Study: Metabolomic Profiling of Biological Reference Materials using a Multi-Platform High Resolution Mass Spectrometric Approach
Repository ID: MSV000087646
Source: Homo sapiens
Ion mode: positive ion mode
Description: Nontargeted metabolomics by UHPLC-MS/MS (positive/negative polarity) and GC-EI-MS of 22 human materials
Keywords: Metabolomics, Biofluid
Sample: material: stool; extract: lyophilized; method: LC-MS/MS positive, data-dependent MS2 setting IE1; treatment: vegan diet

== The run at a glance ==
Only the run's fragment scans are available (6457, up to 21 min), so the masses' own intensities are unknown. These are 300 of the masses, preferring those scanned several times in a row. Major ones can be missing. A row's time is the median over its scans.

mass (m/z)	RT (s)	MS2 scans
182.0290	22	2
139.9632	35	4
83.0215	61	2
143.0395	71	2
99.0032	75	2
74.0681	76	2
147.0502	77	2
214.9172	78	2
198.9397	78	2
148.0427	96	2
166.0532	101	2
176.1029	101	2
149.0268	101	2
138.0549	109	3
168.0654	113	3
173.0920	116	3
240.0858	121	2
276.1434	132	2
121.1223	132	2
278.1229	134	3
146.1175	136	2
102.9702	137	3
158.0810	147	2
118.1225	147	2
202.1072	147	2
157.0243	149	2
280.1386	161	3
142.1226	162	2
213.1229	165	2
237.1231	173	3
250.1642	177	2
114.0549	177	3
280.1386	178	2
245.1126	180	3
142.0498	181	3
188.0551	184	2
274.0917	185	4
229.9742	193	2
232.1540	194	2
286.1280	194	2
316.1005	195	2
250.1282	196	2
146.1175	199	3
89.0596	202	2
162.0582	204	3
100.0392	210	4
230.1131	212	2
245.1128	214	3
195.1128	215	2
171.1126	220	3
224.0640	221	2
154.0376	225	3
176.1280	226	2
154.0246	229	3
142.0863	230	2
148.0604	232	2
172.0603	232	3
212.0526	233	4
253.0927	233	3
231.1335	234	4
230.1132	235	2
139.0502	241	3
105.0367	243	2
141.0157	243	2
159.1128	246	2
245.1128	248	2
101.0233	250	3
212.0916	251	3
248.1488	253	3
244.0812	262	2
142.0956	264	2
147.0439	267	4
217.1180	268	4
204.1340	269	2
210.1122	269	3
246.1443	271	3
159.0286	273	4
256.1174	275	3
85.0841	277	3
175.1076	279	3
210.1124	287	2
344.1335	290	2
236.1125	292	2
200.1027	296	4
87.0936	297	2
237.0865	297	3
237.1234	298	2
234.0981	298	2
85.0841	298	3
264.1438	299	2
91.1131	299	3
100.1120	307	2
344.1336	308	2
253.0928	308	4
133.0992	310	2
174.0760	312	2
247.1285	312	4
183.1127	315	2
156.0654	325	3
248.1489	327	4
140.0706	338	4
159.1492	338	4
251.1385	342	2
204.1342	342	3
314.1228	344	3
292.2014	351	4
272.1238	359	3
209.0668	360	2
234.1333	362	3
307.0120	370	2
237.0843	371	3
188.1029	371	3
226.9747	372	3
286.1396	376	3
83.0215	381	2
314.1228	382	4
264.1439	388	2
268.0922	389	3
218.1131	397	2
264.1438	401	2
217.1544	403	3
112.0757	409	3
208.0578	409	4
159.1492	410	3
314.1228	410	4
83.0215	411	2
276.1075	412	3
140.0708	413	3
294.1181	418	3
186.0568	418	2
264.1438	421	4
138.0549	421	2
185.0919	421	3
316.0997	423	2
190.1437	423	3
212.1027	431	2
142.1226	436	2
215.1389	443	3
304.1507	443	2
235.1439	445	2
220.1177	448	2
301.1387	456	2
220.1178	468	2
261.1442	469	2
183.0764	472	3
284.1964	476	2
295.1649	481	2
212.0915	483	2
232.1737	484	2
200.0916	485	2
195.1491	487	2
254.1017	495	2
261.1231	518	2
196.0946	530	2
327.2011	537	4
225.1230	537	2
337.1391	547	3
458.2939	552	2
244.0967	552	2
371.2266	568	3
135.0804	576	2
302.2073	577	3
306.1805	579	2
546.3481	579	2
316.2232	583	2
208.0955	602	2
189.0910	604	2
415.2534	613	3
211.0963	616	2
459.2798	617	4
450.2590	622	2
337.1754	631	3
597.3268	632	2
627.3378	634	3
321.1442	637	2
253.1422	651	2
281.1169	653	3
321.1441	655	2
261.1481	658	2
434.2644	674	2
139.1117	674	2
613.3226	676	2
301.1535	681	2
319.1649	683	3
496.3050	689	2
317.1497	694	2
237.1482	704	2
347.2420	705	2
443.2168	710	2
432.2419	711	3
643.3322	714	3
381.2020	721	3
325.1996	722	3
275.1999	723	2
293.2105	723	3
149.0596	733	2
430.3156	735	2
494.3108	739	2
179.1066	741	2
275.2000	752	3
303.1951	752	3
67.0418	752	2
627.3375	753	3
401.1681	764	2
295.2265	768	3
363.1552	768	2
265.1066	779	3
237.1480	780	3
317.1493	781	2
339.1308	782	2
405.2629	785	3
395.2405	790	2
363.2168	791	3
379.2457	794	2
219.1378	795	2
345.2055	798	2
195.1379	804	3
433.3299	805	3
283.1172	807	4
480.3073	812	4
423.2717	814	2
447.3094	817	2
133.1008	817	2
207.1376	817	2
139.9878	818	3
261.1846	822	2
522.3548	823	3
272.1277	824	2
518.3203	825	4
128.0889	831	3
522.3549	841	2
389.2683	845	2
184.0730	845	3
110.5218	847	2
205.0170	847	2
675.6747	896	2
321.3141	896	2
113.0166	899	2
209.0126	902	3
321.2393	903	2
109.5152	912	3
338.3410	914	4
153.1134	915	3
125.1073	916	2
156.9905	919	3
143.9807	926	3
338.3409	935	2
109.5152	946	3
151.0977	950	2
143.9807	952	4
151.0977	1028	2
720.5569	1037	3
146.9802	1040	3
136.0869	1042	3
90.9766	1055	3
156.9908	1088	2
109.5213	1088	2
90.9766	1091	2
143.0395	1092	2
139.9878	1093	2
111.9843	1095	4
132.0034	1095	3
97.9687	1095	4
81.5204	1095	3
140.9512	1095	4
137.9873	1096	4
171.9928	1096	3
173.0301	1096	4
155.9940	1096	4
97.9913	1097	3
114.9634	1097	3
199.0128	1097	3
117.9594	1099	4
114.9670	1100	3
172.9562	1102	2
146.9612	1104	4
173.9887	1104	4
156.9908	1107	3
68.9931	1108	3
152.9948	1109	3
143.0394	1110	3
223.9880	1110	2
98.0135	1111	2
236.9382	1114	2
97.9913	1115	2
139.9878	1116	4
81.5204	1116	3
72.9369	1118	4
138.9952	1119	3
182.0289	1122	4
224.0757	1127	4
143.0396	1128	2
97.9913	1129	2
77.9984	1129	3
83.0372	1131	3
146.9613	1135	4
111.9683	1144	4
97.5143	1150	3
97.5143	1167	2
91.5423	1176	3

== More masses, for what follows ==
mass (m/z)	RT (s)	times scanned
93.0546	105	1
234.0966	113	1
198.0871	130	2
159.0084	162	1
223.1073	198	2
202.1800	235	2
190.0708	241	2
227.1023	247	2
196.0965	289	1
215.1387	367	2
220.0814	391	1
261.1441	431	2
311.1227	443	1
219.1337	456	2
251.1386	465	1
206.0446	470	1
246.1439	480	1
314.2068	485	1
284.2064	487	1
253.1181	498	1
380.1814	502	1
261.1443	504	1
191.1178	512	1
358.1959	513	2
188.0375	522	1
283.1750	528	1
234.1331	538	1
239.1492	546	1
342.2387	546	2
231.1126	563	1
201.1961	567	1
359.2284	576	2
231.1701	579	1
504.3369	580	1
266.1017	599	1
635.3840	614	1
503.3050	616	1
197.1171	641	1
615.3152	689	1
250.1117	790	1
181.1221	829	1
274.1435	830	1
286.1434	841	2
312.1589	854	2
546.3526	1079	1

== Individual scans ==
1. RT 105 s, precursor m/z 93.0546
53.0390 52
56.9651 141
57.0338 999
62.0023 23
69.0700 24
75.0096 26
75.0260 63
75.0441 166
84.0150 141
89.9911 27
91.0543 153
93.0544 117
[M+H]+ of C3H8O3; best candidate, uncertain: Glycerol, OCC(O)CO. Estimated probability 0.58. Likely class: Organooxygen compounds. A better scan would help confirm this.
Annotated peaks: m/z 57.0338 C3H5O+ (loss of 2 H2O); m/z 75.0441 C3H7O2+ (loss of H2O); m/z 93.0544 C3H9O3+ (precursor)
Possible structures for C3H8O3 [M+H]+ (probability): Glycerol, OCC(O)CO: 58%; propane-1,1,2-triol, CC(O)C(O)O: 6%; propane-1,2,2-triol, CC(O)(O)CO: 4%; other: 32%

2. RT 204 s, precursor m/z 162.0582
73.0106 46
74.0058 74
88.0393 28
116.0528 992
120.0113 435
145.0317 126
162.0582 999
[M+H]+ of C6H11NO2S; best candidate, uncertain: S-allyl-L-cysteine, C=CCSCC(N)C(=O)O. Estimated probability 0.58. Likely class: Carboxylic acids and derivatives.
Annotated peaks: m/z 73.0106 C3H5S+ (loss of C3H7NO2); m/z 74.0058 C2H4NS+ (loss of C4H8O2); m/z 116.0528 C5H10NS+ (loss of CH2O2); m/z 120.0113 C3H6NO2S+ (loss of C3H6); m/z 145.0317 C6H9O2S+ (loss of NH3); m/z 162.0582 C6H12NO2S+ (precursor)
Possible structures for C6H11NO2S [M+H]+ (probability): S-allyl-L-cysteine, C=CCSCC(N)C(=O)O: 58%; 6-methylthiomorpholine-3-carboxylic acid, CC1CNC(C(=O)O)CS1: 5%; 5-methylthiomorpholine-3-carboxylic acid, CC1CSCC(C(=O)O)N1: 3%; other: 34%

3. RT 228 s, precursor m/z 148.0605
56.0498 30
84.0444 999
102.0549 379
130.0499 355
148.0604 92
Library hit: glutamic acid; C5H9NO4; [M+H]+; NC(CCC(=O)O)C(=O)O. Compound class: Organic acids and derivatives / Carboxylic acids and derivatives.
Annotated peaks: m/z 56.0498 C3H6N+ (loss of C2H4O4); m/z 84.0444 C4H6NO+ (loss of CH2O2 + H2O); m/z 102.0549 C4H8NO2+ (loss of CH2O2); m/z 130.0499 C5H8NO3+ (loss of H2O); m/z 148.0604 C5H10NO4+ (precursor)

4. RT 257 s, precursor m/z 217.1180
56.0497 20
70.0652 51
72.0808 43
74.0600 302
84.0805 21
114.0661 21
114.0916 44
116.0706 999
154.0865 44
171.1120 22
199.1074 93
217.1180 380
Neutral formula C9H16N2O4 ([M+H]+); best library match H-thr-pro-oh, SMILES C1(C(=O)O)CCCN1C(=O)C(N)C(C)O. Stereochemistry is not determined. Belongs to Organic acids and derivatives / Carboxylic acids and derivatives.
Annotated peaks: m/z 56.0497 C3H6N+; m/z 70.0652 C4H8N+ pyrrolinium (proline/pyrrolidine immonium); m/z 72.0808 C4H10N+; m/z 74.0600 C3H8NO+; m/z 84.0805 C5H10N+; m/z 114.0916 C6H12NO+; m/z 116.0706 C5H10NO2+ from *N1CCCC1C(=O)O; m/z 154.0865 C8H12NO2+ (loss of CH5NO2); m/z 171.1120 C8H15N2O2+ (loss of CH2O2); m/z 199.1074 C9H15N2O3+ (loss of H2O); m/z 217.1180 C9H17N2O4+ (precursor)

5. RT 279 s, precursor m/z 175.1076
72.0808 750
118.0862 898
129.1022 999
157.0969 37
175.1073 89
[M+H]+ of C7H14N2O3; probably Gly-Val, CC(C)C(NC(=O)CN)C(=O)O or a near isomer. Estimated probability 0.80. Likely class: Carboxylic acids and derivatives.
Annotated peaks: m/z 72.0808 C4H10N+; m/z 118.0862 C5H12NO2+ (loss of C2H3NO); m/z 129.1022 C6H13N2O+ (loss of CH2O2); m/z 175.1073 C7H15N2O3+ (precursor)

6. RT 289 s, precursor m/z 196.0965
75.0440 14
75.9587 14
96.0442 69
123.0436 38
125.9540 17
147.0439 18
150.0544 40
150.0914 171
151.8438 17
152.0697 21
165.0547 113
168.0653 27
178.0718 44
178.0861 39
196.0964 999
Likely N-Methyltyrosine, CNC(Cc1ccc(O)cc1)C(=O)O (C10H13NO3, [M+H]+). Estimated probability 0.79. Likely class: Carboxylic acids and derivatives.
Annotated peaks: m/z 75.0440 C3H7O2+; m/z 96.0442 C5H6NO+; m/z 123.0436 C7H7O2+ (loss of C3H7NO); m/z 147.0439 C9H7O2+; m/z 150.0544 C8H8NO2+ (loss of C2H6O); m/z 150.0914 C9H12NO+ (loss of CH2O2); m/z 152.0697 C8H10NO2+ (loss of C2H4O); m/z 165.0547 C9H9O3+ (loss of CH5N); m/z 168.0653 C8H10NO3+ (loss of C2H4); m/z 178.0861 C10H12NO2+ (loss of H2O); m/z 196.0964 C10H14NO3+ (precursor)
Possible structures for C10H13NO3 [M+H]+ (probability): N-Methyltyrosine, CNC(Cc1ccc(O)cc1)C(=O)O: 79%; other: 21%

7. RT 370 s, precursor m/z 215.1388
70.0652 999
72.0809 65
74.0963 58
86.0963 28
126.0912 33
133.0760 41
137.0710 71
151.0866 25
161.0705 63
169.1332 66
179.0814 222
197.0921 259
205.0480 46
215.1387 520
Tentatively H-Pro-Val-OH, CC(C)C(NC(=O)C1CCCN1)C(=O)O or a related isomer (C10H18N2O3, [M+H]+). Estimated probability 0.53. Likely class: Carboxylic acids and derivatives.
Annotated peaks: m/z 70.0652 C4H8N+; m/z 72.0809 C4H10N+; m/z 74.0963 C4H12N+; m/z 133.0760 C8H9N2+; m/z 137.0710 C7H9N2O+; m/z 169.1332 C9H17N2O+ (loss of CH2O2); m/z 215.1387 C10H19N2O3+ (precursor)
Possible structures for C10H18N2O3 [M+H]+ (probability): H-Pro-Val-OH, CC(C)C(NC(=O)C1CCCN1)C(=O)O: 34%; other: 66%

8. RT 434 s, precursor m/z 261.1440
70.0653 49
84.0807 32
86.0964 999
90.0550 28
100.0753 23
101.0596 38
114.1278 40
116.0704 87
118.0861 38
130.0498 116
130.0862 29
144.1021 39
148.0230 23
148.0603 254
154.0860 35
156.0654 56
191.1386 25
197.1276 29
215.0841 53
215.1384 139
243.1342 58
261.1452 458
Level 3: C11H20N2O5 | [M+H]+ | Leu-Glu or isomer | CC(C)CC(N)C(=O)NC(CCC(=O)O)C(=O)O The spectrum does not separate it from Isoleucylglutamate (CCC(C)C(N)C(=O)NC(CCC(=O)O)C(=O)O). Class: Carboxylic acids and derivatives.
Annotated peaks: m/z 70.0653 C4H8N+; m/z 84.0807 C5H10N+; m/z 86.0964 C5H12N+; m/z 100.0753 C5H10NO+; m/z 116.0704 C5H10NO2+; m/z 118.0861 C5H12NO2+; m/z 130.0498 C5H8NO3+; m/z 130.0862 C6H12NO2+; m/z 148.0603 C5H10NO4+; m/z 215.1384 C10H19N2O3+ (loss of CH2O2); m/z 243.1342 C11H19N2O4+ (loss of H2O); m/z 261.1452 C11H21N2O5+ (precursor)

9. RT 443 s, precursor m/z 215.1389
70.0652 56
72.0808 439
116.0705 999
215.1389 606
Level 2: Valylproline | C10H18N2O3 | [M+H]+ | CC(C)C(N)C(=O)N1CCCC1C(=O)O. Compound class: Organic acids and derivatives > Carboxylic acids and derivatives.
Annotated peaks: m/z 70.0652 C4H8N+ pyrrolinium (proline/pyrrolidine immonium); m/z 72.0808 C4H10N+ valine immonium; m/z 116.0705 C5H10NO2+ from *N1CCCC1C(=O)O; m/z 215.1389 C10H19N2O3+ (precursor)

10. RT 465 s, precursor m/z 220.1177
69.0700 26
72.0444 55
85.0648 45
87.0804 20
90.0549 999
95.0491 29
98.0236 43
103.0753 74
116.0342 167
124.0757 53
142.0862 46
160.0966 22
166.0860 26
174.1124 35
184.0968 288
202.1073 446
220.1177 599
pantothenic acid, C9H17NO5, [M+H]+, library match (level 2). SMILES CC(C)(CO)C(O)C(=O)NCCC(=O)O. Belongs to Organic oxygen compounds / Organooxygen compounds.
Annotated peaks: m/z 69.0700 C5H9+; m/z 72.0444 C3H6NO+; m/z 85.0648 C5H9O+; m/z 87.0804 C5H11O+; m/z 90.0549 C3H8NO2+; m/z 95.0491 C6H7O+; m/z 98.0236 C4H4NO2+; m/z 103.0753 C5H11O2+ from *C(O)C(C)(C)CO; m/z 116.0342 C4H6NO3+ from *C(=O)NCCC(=O)O; m/z 124.0757 C7H10NO+; m/z 142.0862 C7H12NO2+ (loss of C2H6O3); m/z 160.0966 C7H14NO3+ from *CNC(=O)C(O)C(C)(C)CO; m/z 166.0860 C9H12NO2+ (loss of 3 H2O); m/z 174.1124 C8H16NO3+ (loss of CH2O2); m/z 184.0968 C9H14NO3+ (loss of 2 H2O); m/z 202.1073 C9H16NO4+ (loss of H2O); m/z 220.1177 C9H18NO5+ (precursor)

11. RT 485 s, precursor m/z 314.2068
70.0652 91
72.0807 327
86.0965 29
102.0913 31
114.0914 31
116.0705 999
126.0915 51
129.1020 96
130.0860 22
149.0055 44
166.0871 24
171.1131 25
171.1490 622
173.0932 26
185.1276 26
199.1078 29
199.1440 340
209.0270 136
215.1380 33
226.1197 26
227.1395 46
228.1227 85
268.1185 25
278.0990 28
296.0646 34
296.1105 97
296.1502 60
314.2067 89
Tentatively Val-Val-Pro, CC(C)C(N)C(=O)NC(C(=O)N1CCCC1C(=O)O)C(C)C or a related isomer (C15H27N3O4, [M+H]+). Estimated probability 0.58. Likely class: Carboxylic acids and derivatives.
Annotated peaks: m/z 70.0652 C4H8N+; m/z 72.0807 C4H10N+; m/z 116.0705 C5H10NO2+; m/z 126.0915 C7H12NO+; m/z 129.1020 C6H13N2O+; m/z 171.1490 C9H19N2O+; m/z 199.1440 C10H19N2O2+; m/z 227.1395 C11H19N2O3+ (loss of C4H9NO); m/z 228.1227 C11H18NO4+ (loss of C4H10N2); m/z 314.2067 C15H28N3O4+ (precursor)

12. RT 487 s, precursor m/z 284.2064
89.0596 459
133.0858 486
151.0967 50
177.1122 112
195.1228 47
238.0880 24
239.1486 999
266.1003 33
[M+NH4]+ of C12H26O6; best candidate, uncertain: 3,6,9,12,15-Pentaoxaheptadecan-1-ol, CCOCCOCCOCCOCCOCCO. Estimated probability 0.54. Likely class: Organooxygen compounds.
Annotated peaks: m/z 89.0596 C4H9O2+; m/z 133.0858 C6H13O3+; m/z 151.0967 C6H15O4+; m/z 195.1228 C8H19O5+ (loss of C4H11NO); m/z 239.1486 C10H23O6+ (loss of C2H7N)
Possible structures for C12H26O6 [M+NH4]+ (probability): 3,6,9,12,15-Pentaoxaheptadecan-1-ol, CCOCCOCCOCCOCCOCCO: 54%; other: 46%

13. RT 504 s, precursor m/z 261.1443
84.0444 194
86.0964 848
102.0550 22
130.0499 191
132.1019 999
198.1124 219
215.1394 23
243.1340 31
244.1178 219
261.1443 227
Putatively gamma-Glutamylleucine (C11H20N2O5, [M+H]+): CC(C)CC(N=C(O)CCC(N)C(=O)O)C(=O)O A positional isomer or stereoisomer could give the same spectrum. Compound class: Carboxylic acids and derivatives.
Annotated peaks: m/z 84.0444 C4H6NO+; m/z 86.0964 C5H12N+; m/z 102.0550 C4H8NO2+; m/z 130.0499 C5H8NO3+; m/z 132.1019 C6H14NO2+; m/z 198.1124 C10H16NO3+ (loss of CH5NO2); m/z 243.1340 C11H19N2O4+ (loss of H2O); m/z 244.1178 C11H18NO5+ (loss of NH3); m/z 261.1443 C11H21N2O5+ (precursor)

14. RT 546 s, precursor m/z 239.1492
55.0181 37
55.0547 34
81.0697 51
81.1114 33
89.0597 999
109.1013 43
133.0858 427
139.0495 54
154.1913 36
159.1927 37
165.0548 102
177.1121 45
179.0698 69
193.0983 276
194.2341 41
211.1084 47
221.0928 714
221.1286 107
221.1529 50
Likely pentaethylene glycol, OCCOCCOCCOCCOCCO (C10H22O6, [M+H]+). Estimated probability 0.73. Likely class: Organooxygen compounds.
Annotated peaks: m/z 81.0697 C6H9+; m/z 89.0597 C4H9O2+ from *CCOCCO; m/z 109.1013 C8H13+; m/z 133.0858 C6H13O3+ from *CCOCCOCCO; m/z 177.1121 C8H17O4+ from *CCOCCOCCOCCO
Possible structures for C10H22O6 [M+H]+ (probability): pentaethylene glycol, OCCOCCOCCOCCOCCO: 73%; other: 27%

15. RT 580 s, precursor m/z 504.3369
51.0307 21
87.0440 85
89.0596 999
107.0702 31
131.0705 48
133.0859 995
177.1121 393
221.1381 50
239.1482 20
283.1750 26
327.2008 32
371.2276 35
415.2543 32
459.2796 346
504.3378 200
[M+NH4]+ of C22H46O11; best candidate, uncertain: CCOCCOCCOCCOCCOCCOCCOCCOCCOCCOCCO. Estimated probability 0.64. Likely class: Organooxygen compounds.
Annotated peaks: m/z 87.0440 C4H7O2+; m/z 89.0596 C4H9O2+; m/z 131.0705 C6H11O3+; m/z 133.0859 C6H13O3+; m/z 177.1121 C8H17O4+; m/z 221.1381 C10H21O5+; m/z 459.2796 C20H43O11+ (loss of C2H7N); m/z 504.3378 C22H50NO11+ (precursor)
Possible structures for C22H46O11 [M+NH4]+ (probability): CCOCCOCCOCCOCCOCCOCCOCCOCCOCCOCCO: 64%; OCCOCCOCCOCCOCCCCOCCOCCOCCOCCOCCO: 3%; other: 33%

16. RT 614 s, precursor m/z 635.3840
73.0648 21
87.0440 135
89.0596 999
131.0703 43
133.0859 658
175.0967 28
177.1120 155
Likely HO-PEG14-OH, OCCOCCOCCOCCOCCOCCOCCOCCOCCOCCOCCOCCOCCOCCO (C28H58O15, [M+H]+). Estimated probability 0.83. Likely class: Organooxygen compounds.
Annotated peaks: m/z 87.0440 C4H7O2+; m/z 89.0596 C4H9O2+ from *CCOCCO; m/z 131.0703 C6H11O3+; m/z 133.0859 C6H13O3+ from *CCOCCOCCO; m/z 177.1120 C8H17O4+ from *CCOCCOCCOCCO
Possible structures for C28H58O15 [M+H]+ (probability): HO-PEG14-OH, OCCOCCOCCOCCOCCOCCOCCOCCOCCOCCOCCOCCOCCOCCO: 83%; other: 17%

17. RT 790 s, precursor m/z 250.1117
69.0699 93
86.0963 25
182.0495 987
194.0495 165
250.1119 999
[M+H]+ of C11H15N5S; best candidate, uncertain: N-(3-methylbut-2-enyl)-2-methylsulfanyl-7H-purin-6-amine, CSc1nc(NCC=C(C)C)c2[nH]cnc2n1. Estimated probability 0.61.
Annotated peaks: m/z 69.0699 C5H9+; m/z 182.0495 C6H8N5S+ (loss of C5H8); m/z 194.0495 C7H8N5S+ (loss of C4H8); m/z 250.1119 C11H16N5S+ (precursor)
Possible structures for C11H15N5S [M+H]+ (probability): N-(3-methylbut-2-enyl)-2-methylsulfanyl-7H-purin-6-amine, CSc1nc(NCC=C(C)C)c2[nH]cnc2n1: 61%; other: 39%

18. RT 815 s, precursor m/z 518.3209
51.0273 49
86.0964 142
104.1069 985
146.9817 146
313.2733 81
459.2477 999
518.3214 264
LPC 16:0, C24H50NO7P, [M+Na]+ (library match). Belongs to lysophosphatidylcholine.
Annotated peaks: m/z 86.0964 C5H12N+; m/z 104.1069 C5H14NO+; m/z 146.9817 C2H5NaO4P+; m/z 313.2733 C19H37O3+; m/z 459.2477 C21H41NaO7P+ (loss of C3H9N); m/z 518.3214 C24H50NNaO7P+ (precursor)

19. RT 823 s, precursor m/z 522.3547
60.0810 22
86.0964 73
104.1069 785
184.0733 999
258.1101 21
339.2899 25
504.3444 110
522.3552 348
Level 3: LPC 18:1 | C26H52NO7P | [M+H]+.
Annotated peaks: m/z 86.0964 C5H12N+; m/z 104.1069 C5H14NO+; m/z 184.0733 C5H15NO4P+; m/z 504.3444 C26H51NO6P+ (loss of H2O); m/z 522.3552 C26H53NO7P+ (precursor)

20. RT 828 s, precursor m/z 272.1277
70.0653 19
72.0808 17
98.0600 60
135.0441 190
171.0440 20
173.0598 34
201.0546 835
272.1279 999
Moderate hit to Piperyline, O=C(C=CC=Cc1ccc2c(c1)OCO2)N1CCCC1; C16H17NO3 as [M+H]+. The formula is firmer than the structure. Belongs to Organoheterocyclic compounds > Benzodioxoles.
Annotated peaks: m/z 98.0600 C5H8NO+; m/z 135.0441 C8H7O2+; m/z 171.0440 C11H7O2+; m/z 173.0598 C11H9O2+ (loss of C5H9NO); m/z 201.0546 C12H9O3+ (loss of C4H9N); m/z 272.1279 C16H18NO3+ (precursor)

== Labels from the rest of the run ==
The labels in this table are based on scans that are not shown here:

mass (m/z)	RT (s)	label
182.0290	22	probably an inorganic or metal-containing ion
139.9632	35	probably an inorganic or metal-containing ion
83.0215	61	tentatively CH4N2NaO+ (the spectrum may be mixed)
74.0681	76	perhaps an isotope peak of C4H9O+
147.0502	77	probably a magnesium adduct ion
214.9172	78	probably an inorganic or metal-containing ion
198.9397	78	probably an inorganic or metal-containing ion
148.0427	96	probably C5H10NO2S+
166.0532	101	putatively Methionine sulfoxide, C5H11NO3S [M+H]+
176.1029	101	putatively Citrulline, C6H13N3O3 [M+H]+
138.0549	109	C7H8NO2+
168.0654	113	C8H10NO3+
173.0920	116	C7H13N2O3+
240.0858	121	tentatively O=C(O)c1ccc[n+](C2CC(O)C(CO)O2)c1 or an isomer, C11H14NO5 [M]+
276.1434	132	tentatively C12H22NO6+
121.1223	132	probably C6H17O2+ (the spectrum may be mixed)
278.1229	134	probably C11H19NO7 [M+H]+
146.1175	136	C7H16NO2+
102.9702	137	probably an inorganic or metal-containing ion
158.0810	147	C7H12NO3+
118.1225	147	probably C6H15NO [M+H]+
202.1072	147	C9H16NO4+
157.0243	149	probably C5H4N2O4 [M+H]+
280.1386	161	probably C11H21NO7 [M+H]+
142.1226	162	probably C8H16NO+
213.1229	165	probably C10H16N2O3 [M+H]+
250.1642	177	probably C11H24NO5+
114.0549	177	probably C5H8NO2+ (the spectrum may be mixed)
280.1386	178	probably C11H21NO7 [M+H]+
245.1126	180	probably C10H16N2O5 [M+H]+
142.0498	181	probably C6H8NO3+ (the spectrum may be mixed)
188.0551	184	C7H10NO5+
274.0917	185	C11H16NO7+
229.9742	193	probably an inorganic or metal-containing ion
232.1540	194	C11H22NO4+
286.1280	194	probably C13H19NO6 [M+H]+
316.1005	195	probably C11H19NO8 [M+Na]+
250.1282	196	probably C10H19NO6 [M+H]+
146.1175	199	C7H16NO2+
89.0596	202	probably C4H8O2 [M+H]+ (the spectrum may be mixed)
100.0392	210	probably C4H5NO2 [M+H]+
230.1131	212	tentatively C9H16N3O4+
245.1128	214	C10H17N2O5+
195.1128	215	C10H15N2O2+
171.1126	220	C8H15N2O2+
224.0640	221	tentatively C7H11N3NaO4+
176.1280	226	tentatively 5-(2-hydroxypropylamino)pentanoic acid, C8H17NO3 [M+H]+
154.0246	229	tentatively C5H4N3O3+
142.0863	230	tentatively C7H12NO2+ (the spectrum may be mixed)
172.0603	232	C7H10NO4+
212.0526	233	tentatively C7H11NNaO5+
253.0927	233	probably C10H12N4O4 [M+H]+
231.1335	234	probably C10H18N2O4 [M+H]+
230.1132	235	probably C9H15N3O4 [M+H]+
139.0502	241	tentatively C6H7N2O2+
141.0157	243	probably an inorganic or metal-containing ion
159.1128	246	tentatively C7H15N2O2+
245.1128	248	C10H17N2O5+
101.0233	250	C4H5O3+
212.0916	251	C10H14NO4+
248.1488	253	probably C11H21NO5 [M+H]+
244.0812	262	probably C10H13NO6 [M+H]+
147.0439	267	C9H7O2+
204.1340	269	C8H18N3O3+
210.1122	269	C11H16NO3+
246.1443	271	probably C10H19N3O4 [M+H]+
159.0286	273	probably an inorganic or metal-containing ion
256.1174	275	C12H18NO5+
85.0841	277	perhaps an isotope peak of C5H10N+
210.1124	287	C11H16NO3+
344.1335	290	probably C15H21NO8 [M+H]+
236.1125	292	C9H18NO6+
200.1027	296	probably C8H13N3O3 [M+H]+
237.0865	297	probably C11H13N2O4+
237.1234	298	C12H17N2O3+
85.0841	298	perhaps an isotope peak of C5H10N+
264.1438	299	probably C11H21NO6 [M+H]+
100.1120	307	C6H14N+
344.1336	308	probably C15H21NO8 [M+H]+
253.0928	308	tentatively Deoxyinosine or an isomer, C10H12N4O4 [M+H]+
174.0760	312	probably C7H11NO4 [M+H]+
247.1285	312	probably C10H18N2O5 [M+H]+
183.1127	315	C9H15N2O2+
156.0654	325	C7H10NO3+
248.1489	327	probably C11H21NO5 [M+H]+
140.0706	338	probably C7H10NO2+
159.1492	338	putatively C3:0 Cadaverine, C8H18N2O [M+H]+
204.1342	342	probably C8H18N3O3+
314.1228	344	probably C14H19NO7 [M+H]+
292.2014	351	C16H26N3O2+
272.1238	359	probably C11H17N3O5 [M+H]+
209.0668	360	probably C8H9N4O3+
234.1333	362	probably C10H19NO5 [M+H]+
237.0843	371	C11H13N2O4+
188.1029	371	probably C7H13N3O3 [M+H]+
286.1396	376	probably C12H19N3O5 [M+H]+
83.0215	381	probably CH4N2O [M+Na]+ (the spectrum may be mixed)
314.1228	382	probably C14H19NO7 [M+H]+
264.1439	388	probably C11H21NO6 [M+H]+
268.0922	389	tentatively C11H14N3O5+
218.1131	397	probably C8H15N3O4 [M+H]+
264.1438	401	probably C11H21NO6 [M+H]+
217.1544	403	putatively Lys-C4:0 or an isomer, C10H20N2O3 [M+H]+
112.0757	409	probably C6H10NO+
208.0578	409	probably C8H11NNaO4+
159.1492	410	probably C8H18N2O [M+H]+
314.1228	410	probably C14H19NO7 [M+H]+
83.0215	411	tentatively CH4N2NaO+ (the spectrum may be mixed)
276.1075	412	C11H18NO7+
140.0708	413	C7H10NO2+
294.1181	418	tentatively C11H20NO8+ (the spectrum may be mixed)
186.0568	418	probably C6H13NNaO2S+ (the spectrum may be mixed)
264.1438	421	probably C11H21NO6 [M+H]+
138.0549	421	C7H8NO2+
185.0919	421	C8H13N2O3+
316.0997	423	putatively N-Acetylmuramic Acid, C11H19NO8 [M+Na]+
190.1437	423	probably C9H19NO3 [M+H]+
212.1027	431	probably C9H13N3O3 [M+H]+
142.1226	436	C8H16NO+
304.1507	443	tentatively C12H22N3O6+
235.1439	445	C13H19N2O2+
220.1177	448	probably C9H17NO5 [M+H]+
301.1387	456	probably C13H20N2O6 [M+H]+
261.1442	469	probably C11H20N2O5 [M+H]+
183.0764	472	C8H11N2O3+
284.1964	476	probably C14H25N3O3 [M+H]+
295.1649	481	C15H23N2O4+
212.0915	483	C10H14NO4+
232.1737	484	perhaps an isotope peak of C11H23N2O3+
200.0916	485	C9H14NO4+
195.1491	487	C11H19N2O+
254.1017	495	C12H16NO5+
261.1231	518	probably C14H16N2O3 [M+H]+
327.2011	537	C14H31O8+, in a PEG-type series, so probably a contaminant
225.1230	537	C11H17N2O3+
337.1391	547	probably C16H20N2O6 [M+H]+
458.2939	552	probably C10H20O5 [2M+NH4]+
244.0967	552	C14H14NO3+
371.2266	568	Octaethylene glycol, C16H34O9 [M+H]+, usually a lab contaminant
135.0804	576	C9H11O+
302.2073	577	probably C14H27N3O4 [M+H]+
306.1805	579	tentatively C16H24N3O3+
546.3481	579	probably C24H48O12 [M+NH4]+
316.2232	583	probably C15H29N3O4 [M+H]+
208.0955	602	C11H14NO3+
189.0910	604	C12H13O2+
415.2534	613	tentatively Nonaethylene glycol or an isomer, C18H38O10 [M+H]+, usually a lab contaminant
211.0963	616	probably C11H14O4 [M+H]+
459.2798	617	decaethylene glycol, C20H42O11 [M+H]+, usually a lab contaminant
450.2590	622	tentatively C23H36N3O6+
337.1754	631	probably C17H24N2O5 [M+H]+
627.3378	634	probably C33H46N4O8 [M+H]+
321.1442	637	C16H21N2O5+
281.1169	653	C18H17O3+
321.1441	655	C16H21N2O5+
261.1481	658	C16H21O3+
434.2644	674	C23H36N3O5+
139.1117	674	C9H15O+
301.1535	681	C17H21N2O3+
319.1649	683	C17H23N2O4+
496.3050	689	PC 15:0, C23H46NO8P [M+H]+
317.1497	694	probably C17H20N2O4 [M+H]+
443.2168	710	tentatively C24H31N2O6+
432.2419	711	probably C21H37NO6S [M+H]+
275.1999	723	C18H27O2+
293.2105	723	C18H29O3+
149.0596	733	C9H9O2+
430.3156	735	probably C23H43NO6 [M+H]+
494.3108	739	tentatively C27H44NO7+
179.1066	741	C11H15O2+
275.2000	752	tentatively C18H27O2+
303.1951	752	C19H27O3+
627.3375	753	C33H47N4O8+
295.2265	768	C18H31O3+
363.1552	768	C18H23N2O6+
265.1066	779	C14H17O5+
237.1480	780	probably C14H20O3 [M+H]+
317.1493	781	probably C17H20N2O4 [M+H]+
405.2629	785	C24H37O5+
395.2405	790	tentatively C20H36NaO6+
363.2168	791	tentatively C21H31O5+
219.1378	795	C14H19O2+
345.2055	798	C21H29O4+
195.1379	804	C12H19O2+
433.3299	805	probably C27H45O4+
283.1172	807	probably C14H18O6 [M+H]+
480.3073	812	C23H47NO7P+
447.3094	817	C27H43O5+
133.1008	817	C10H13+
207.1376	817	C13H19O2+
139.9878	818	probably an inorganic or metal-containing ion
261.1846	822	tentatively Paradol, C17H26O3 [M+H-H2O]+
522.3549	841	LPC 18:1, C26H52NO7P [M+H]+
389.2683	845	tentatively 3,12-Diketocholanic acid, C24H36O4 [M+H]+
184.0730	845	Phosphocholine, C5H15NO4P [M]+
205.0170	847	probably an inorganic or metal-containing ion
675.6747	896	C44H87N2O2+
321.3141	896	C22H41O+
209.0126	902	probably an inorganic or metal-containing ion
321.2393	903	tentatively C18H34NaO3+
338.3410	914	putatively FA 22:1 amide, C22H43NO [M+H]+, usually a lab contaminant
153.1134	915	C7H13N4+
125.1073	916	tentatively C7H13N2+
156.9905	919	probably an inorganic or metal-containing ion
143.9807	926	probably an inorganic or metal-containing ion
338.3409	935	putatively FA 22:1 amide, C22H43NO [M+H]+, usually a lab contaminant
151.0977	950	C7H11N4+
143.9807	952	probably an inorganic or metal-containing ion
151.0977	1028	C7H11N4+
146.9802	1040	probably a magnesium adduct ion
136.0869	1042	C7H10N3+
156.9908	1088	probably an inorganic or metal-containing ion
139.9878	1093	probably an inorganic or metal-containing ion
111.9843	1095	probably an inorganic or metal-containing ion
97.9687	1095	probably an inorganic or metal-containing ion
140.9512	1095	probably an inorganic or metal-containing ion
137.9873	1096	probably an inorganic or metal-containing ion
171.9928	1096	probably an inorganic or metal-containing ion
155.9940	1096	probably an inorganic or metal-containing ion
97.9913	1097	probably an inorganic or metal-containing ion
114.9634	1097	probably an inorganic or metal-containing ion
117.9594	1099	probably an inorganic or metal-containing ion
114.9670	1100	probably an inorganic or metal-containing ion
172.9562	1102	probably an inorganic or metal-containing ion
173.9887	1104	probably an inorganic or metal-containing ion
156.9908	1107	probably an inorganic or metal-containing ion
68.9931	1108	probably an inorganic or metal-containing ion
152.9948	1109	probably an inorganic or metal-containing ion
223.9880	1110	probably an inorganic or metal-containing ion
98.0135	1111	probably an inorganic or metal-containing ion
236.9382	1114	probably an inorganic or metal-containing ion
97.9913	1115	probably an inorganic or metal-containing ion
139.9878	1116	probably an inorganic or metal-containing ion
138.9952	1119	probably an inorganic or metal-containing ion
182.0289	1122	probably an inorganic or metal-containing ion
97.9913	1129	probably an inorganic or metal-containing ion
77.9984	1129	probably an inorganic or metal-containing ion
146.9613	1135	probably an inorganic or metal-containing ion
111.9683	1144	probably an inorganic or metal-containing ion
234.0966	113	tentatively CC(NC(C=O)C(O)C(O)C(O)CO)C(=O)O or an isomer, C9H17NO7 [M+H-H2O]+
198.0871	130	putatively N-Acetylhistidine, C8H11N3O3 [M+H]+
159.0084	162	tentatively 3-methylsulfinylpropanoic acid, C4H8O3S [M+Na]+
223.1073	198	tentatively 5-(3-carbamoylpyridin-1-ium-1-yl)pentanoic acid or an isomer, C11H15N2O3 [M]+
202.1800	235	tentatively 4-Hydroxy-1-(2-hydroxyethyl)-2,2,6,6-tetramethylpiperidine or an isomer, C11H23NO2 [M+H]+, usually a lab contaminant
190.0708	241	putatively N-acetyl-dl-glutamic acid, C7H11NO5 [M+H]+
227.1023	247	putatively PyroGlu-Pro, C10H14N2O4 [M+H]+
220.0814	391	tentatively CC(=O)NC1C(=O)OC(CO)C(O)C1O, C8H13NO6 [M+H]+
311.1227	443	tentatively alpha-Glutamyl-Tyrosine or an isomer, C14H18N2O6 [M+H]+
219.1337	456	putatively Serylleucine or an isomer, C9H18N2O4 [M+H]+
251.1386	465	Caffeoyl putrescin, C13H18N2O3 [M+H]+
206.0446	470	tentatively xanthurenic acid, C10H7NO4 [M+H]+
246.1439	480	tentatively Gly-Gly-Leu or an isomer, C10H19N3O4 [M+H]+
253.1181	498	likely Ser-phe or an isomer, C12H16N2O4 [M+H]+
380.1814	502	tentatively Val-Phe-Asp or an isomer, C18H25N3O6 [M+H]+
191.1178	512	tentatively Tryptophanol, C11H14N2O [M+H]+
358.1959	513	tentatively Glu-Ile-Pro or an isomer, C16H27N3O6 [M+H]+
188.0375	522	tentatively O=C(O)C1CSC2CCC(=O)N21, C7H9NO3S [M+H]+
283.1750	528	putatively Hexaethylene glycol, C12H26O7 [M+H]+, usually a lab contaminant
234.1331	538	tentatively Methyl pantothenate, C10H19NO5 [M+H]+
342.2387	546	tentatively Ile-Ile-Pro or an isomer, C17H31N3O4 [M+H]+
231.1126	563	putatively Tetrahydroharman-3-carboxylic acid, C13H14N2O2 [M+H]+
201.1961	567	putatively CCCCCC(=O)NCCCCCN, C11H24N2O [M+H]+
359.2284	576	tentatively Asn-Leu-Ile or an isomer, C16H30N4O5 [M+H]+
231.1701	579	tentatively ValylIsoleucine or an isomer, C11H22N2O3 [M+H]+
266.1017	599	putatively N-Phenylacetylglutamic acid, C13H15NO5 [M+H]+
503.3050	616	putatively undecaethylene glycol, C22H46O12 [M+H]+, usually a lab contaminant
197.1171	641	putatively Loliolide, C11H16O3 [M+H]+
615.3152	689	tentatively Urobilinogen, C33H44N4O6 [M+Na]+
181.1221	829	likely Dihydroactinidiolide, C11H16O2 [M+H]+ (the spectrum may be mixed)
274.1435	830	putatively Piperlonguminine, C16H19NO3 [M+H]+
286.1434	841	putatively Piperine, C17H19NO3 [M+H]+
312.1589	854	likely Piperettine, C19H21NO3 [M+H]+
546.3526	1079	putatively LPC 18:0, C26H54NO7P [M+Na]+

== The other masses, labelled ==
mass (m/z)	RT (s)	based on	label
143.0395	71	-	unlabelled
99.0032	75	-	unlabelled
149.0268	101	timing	probably [M+H-NH3]+ of the molecule that gives 166.0532 (putatively Methionine sulfoxide)
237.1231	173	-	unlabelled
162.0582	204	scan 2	tentatively S-allyl-L-cysteine, C6H11NO2S [M+H]+
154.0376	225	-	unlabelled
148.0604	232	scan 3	putatively glutamic acid, C5H9NO4 [M+H]+
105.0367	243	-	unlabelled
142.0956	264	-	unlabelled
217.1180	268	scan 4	putatively H-thr-pro-oh, C9H16N2O4 [M+H]+
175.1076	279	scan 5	likely Gly-Val or an isomer, C7H14N2O3 [M+H]+
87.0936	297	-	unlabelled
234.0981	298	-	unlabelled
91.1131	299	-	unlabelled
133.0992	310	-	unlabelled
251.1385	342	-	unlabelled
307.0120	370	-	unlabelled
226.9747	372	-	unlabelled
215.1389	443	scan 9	putatively Valylproline, C10H18N2O3 [M+H]+
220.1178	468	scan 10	putatively pantothenic acid, C9H17NO5 [M+H]+
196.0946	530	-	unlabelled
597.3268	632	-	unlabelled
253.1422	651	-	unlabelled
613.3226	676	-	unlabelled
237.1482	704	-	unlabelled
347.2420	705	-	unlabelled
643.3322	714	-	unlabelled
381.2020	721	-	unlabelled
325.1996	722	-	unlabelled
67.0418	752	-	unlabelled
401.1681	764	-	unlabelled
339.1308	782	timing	probably [M+Na]+ of the molecule that gives 317.1493 (C17H20N2O4)
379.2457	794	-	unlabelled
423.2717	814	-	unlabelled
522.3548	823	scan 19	LPC 18:1, C26H52NO7P [M+H]+
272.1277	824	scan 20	tentatively Piperyline or an isomer, C16H17NO3 [M+H]+
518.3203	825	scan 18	putatively LPC 16:0, C24H50NO7P [M+Na]+
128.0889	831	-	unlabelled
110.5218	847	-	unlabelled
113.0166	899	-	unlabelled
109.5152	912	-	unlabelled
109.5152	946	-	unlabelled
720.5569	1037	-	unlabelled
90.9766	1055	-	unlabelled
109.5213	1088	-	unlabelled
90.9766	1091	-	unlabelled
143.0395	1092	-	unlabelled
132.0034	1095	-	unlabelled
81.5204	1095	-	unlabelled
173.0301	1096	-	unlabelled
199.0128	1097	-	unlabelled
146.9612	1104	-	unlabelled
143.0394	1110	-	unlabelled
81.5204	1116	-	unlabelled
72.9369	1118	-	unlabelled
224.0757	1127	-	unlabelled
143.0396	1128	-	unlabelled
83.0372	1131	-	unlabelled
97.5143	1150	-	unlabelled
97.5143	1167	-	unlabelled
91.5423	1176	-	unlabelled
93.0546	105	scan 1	tentatively Glycerol, C3H8O3 [M+H]+
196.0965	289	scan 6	likely N-Methyltyrosine, C10H13NO3 [M+H]+
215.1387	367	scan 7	tentatively H-Pro-Val-OH or an isomer, C10H18N2O3 [M+H]+
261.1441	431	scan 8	tentatively Leu-Glu or an isomer, C11H20N2O5 [M+H]+
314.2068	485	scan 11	tentatively Val-Val-Pro or an isomer, C15H27N3O4 [M+H]+
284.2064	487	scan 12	tentatively 3,6,9,12,15-Pentaoxaheptadecan-1-ol, C12H26O6 [M+NH4]+, usually a lab contaminant
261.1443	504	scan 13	putatively gamma-Glutamylleucine or an isomer, C11H20N2O5 [M+H]+
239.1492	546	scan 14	likely pentaethylene glycol, C10H22O6 [M+H]+, usually a lab contaminant
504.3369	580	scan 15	tentatively CCOCCOCCOCCOCCOCCOCCOCCOCCOCCOCCO, C22H46O11 [M+NH4]+, usually a lab contaminant
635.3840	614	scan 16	likely HO-PEG14-OH, C28H58O15 [M+H]+, usually a lab contaminant
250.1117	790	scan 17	tentatively N-(3-methylbut-2-enyl)-2-methylsulfanyl-7H-purin-6-amine, C11H15N5S [M+H]+

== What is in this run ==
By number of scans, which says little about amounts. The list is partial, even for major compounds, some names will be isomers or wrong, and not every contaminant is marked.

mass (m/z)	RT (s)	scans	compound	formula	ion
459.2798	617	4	decaethylene glycol, usually a lab contaminant	C20H42O11	[M+H]+
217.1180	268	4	putatively H-thr-pro-oh	C9H16N2O4	[M+H]+
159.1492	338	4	putatively C3:0 Cadaverine	C8H18N2O	[M+H]+
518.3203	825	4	putatively LPC 16:0	C24H50NO7P	[M+Na]+
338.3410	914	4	putatively FA 22:1 amide, usually a lab contaminant	C22H43NO	[M+H]+
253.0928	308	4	tentatively Deoxyinosine or an isomer	C10H12N4O4	[M+H]+
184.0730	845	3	Phosphocholine	C5H15NO4P	[M]+
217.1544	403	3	putatively Lys-C4:0 or an isomer	C10H20N2O3	[M+H]+
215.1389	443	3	putatively Valylproline	C10H18N2O3	[M+H]+
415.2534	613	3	tentatively Nonaethylene glycol or an isomer, usually a lab contaminant	C18H38O10	[M+H]+
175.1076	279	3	likely Gly-Val or an isomer	C7H14N2O3	[M+H]+
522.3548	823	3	LPC 18:1	C26H52NO7P	[M+H]+
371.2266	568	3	Octaethylene glycol, usually a lab contaminant	C16H34O9	[M+H]+
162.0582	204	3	tentatively S-allyl-L-cysteine	C6H11NO2S	[M+H]+
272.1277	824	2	tentatively Piperyline or an isomer	C16H17NO3	[M+H]+
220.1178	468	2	putatively pantothenic acid	C9H17NO5	[M+H]+
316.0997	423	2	putatively N-Acetylmuramic Acid	C11H19NO8	[M+Na]+
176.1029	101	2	putatively Citrulline	C6H13N3O3	[M+H]+
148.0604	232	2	putatively glutamic acid	C5H9NO4	[M+H]+
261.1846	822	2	tentatively Paradol	C17H26O3	[M+H-H2O]+
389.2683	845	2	tentatively 3,12-Diketocholanic acid	C24H36O4	[M+H]+
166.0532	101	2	putatively Methionine sulfoxide	C5H11NO3S	[M+H]+
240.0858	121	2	tentatively O=C(O)c1ccc[n+](C2CC(O)C(CO)O2)c1 or an isomer	C11H14NO5	[M]+
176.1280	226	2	tentatively 5-(2-hydroxypropylamino)pentanoic acid	C8H17NO3	[M+H]+
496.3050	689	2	PC 15:0	C23H46NO8P	[M+H]+
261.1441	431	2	tentatively Leu-Glu or an isomer	C11H20N2O5	[M+H]+
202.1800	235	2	tentatively 4-Hydroxy-1-(2-hydroxyethyl)-2,2,6,6-tetramethylpiperidine or an isomer, usually a lab contaminant	C11H23NO2	[M+H]+
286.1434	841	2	putatively Piperine	C17H19NO3	[M+H]+
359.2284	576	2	tentatively Asn-Leu-Ile or an isomer	C16H30N4O5	[M+H]+
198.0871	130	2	putatively N-Acetylhistidine	C8H11N3O3	[M+H]+
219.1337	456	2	putatively Serylleucine or an isomer	C9H18N2O4	[M+H]+
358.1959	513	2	tentatively Glu-Ile-Pro or an isomer	C16H27N3O6	[M+H]+
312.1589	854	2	likely Piperettine	C19H21NO3	[M+H]+
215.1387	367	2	tentatively H-Pro-Val-OH or an isomer	C10H18N2O3	[M+H]+
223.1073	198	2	tentatively 5-(3-carbamoylpyridin-1-ium-1-yl)pentanoic acid or an isomer	C11H15N2O3	[M]+
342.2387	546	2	tentatively Ile-Ile-Pro or an isomer	C17H31N3O4	[M+H]+
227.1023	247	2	putatively PyroGlu-Pro	C10H14N2O4	[M+H]+
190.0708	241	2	putatively N-acetyl-dl-glutamic acid	C7H11NO5	[M+H]+
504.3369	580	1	tentatively CCOCCOCCOCCOCCOCCOCCOCCOCCOCCOCCO, usually a lab contaminant	C22H46O11	[M+NH4]+
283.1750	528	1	putatively Hexaethylene glycol, usually a lab contaminant	C12H26O7	[M+H]+
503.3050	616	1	putatively undecaethylene glycol, usually a lab contaminant	C22H46O12	[M+H]+
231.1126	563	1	putatively Tetrahydroharman-3-carboxylic acid	C13H14N2O2	[M+H]+
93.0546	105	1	tentatively Glycerol	C3H8O3	[M+H]+
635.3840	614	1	likely HO-PEG14-OH, usually a lab contaminant	C28H58O15	[M+H]+
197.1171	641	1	putatively Loliolide	C11H16O3	[M+H]+
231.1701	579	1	tentatively ValylIsoleucine or an isomer	C11H22N2O3	[M+H]+
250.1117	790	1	tentatively N-(3-methylbut-2-enyl)-2-methylsulfanyl-7H-purin-6-amine	C11H15N5S	[M+H]+
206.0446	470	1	tentatively xanthurenic acid	C10H7NO4	[M+H]+
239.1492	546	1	likely pentaethylene glycol, usually a lab contaminant	C10H22O6	[M+H]+
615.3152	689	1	tentatively Urobilinogen	C33H44N4O6	[M+Na]+
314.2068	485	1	tentatively Val-Val-Pro or an isomer	C15H27N3O4	[M+H]+
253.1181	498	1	likely Ser-phe or an isomer	C12H16N2O4	[M+H]+
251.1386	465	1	Caffeoyl putrescin	C13H18N2O3	[M+H]+
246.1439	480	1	tentatively Gly-Gly-Leu or an isomer	C10H19N3O4	[M+H]+
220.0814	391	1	tentatively CC(=O)NC1C(=O)OC(CO)C(O)C1O	C8H13NO6	[M+H]+
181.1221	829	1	likely Dihydroactinidiolide (the spectrum may be mixed)	C11H16O2	[M+H]+
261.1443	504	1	putatively gamma-Glutamylleucine or an isomer	C11H20N2O5	[M+H]+
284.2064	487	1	tentatively 3,6,9,12,15-Pentaoxaheptadecan-1-ol, usually a lab contaminant	C12H26O6	[M+NH4]+
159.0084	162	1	tentatively 3-methylsulfinylpropanoic acid	C4H8O3S	[M+Na]+
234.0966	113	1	tentatively CC(NC(C=O)C(O)C(O)C(O)CO)C(=O)O or an isomer	C9H17NO7	[M+H-H2O]+
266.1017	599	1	putatively N-Phenylacetylglutamic acid	C13H15NO5	[M+H]+
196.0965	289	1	likely N-Methyltyrosine	C10H13NO3	[M+H]+
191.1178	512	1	tentatively Tryptophanol	C11H14N2O	[M+H]+
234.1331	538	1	tentatively Methyl pantothenate	C10H19NO5	[M+H]+
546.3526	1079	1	putatively LPC 18:0	C26H54NO7P	[M+Na]+
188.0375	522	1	tentatively O=C(O)C1CSC2CCC(=O)N21	C7H9NO3S	[M+H]+
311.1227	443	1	tentatively alpha-Glutamyl-Tyrosine or an isomer	C14H18N2O6	[M+H]+
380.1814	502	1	tentatively Val-Phe-Asp or an isomer	C18H25N3O6	[M+H]+
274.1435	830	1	putatively Piperlonguminine	C16H19NO3	[M+H]+
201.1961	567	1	putatively CCCCCC(=O)NCCCCCN	C11H24N2O	[M+H]+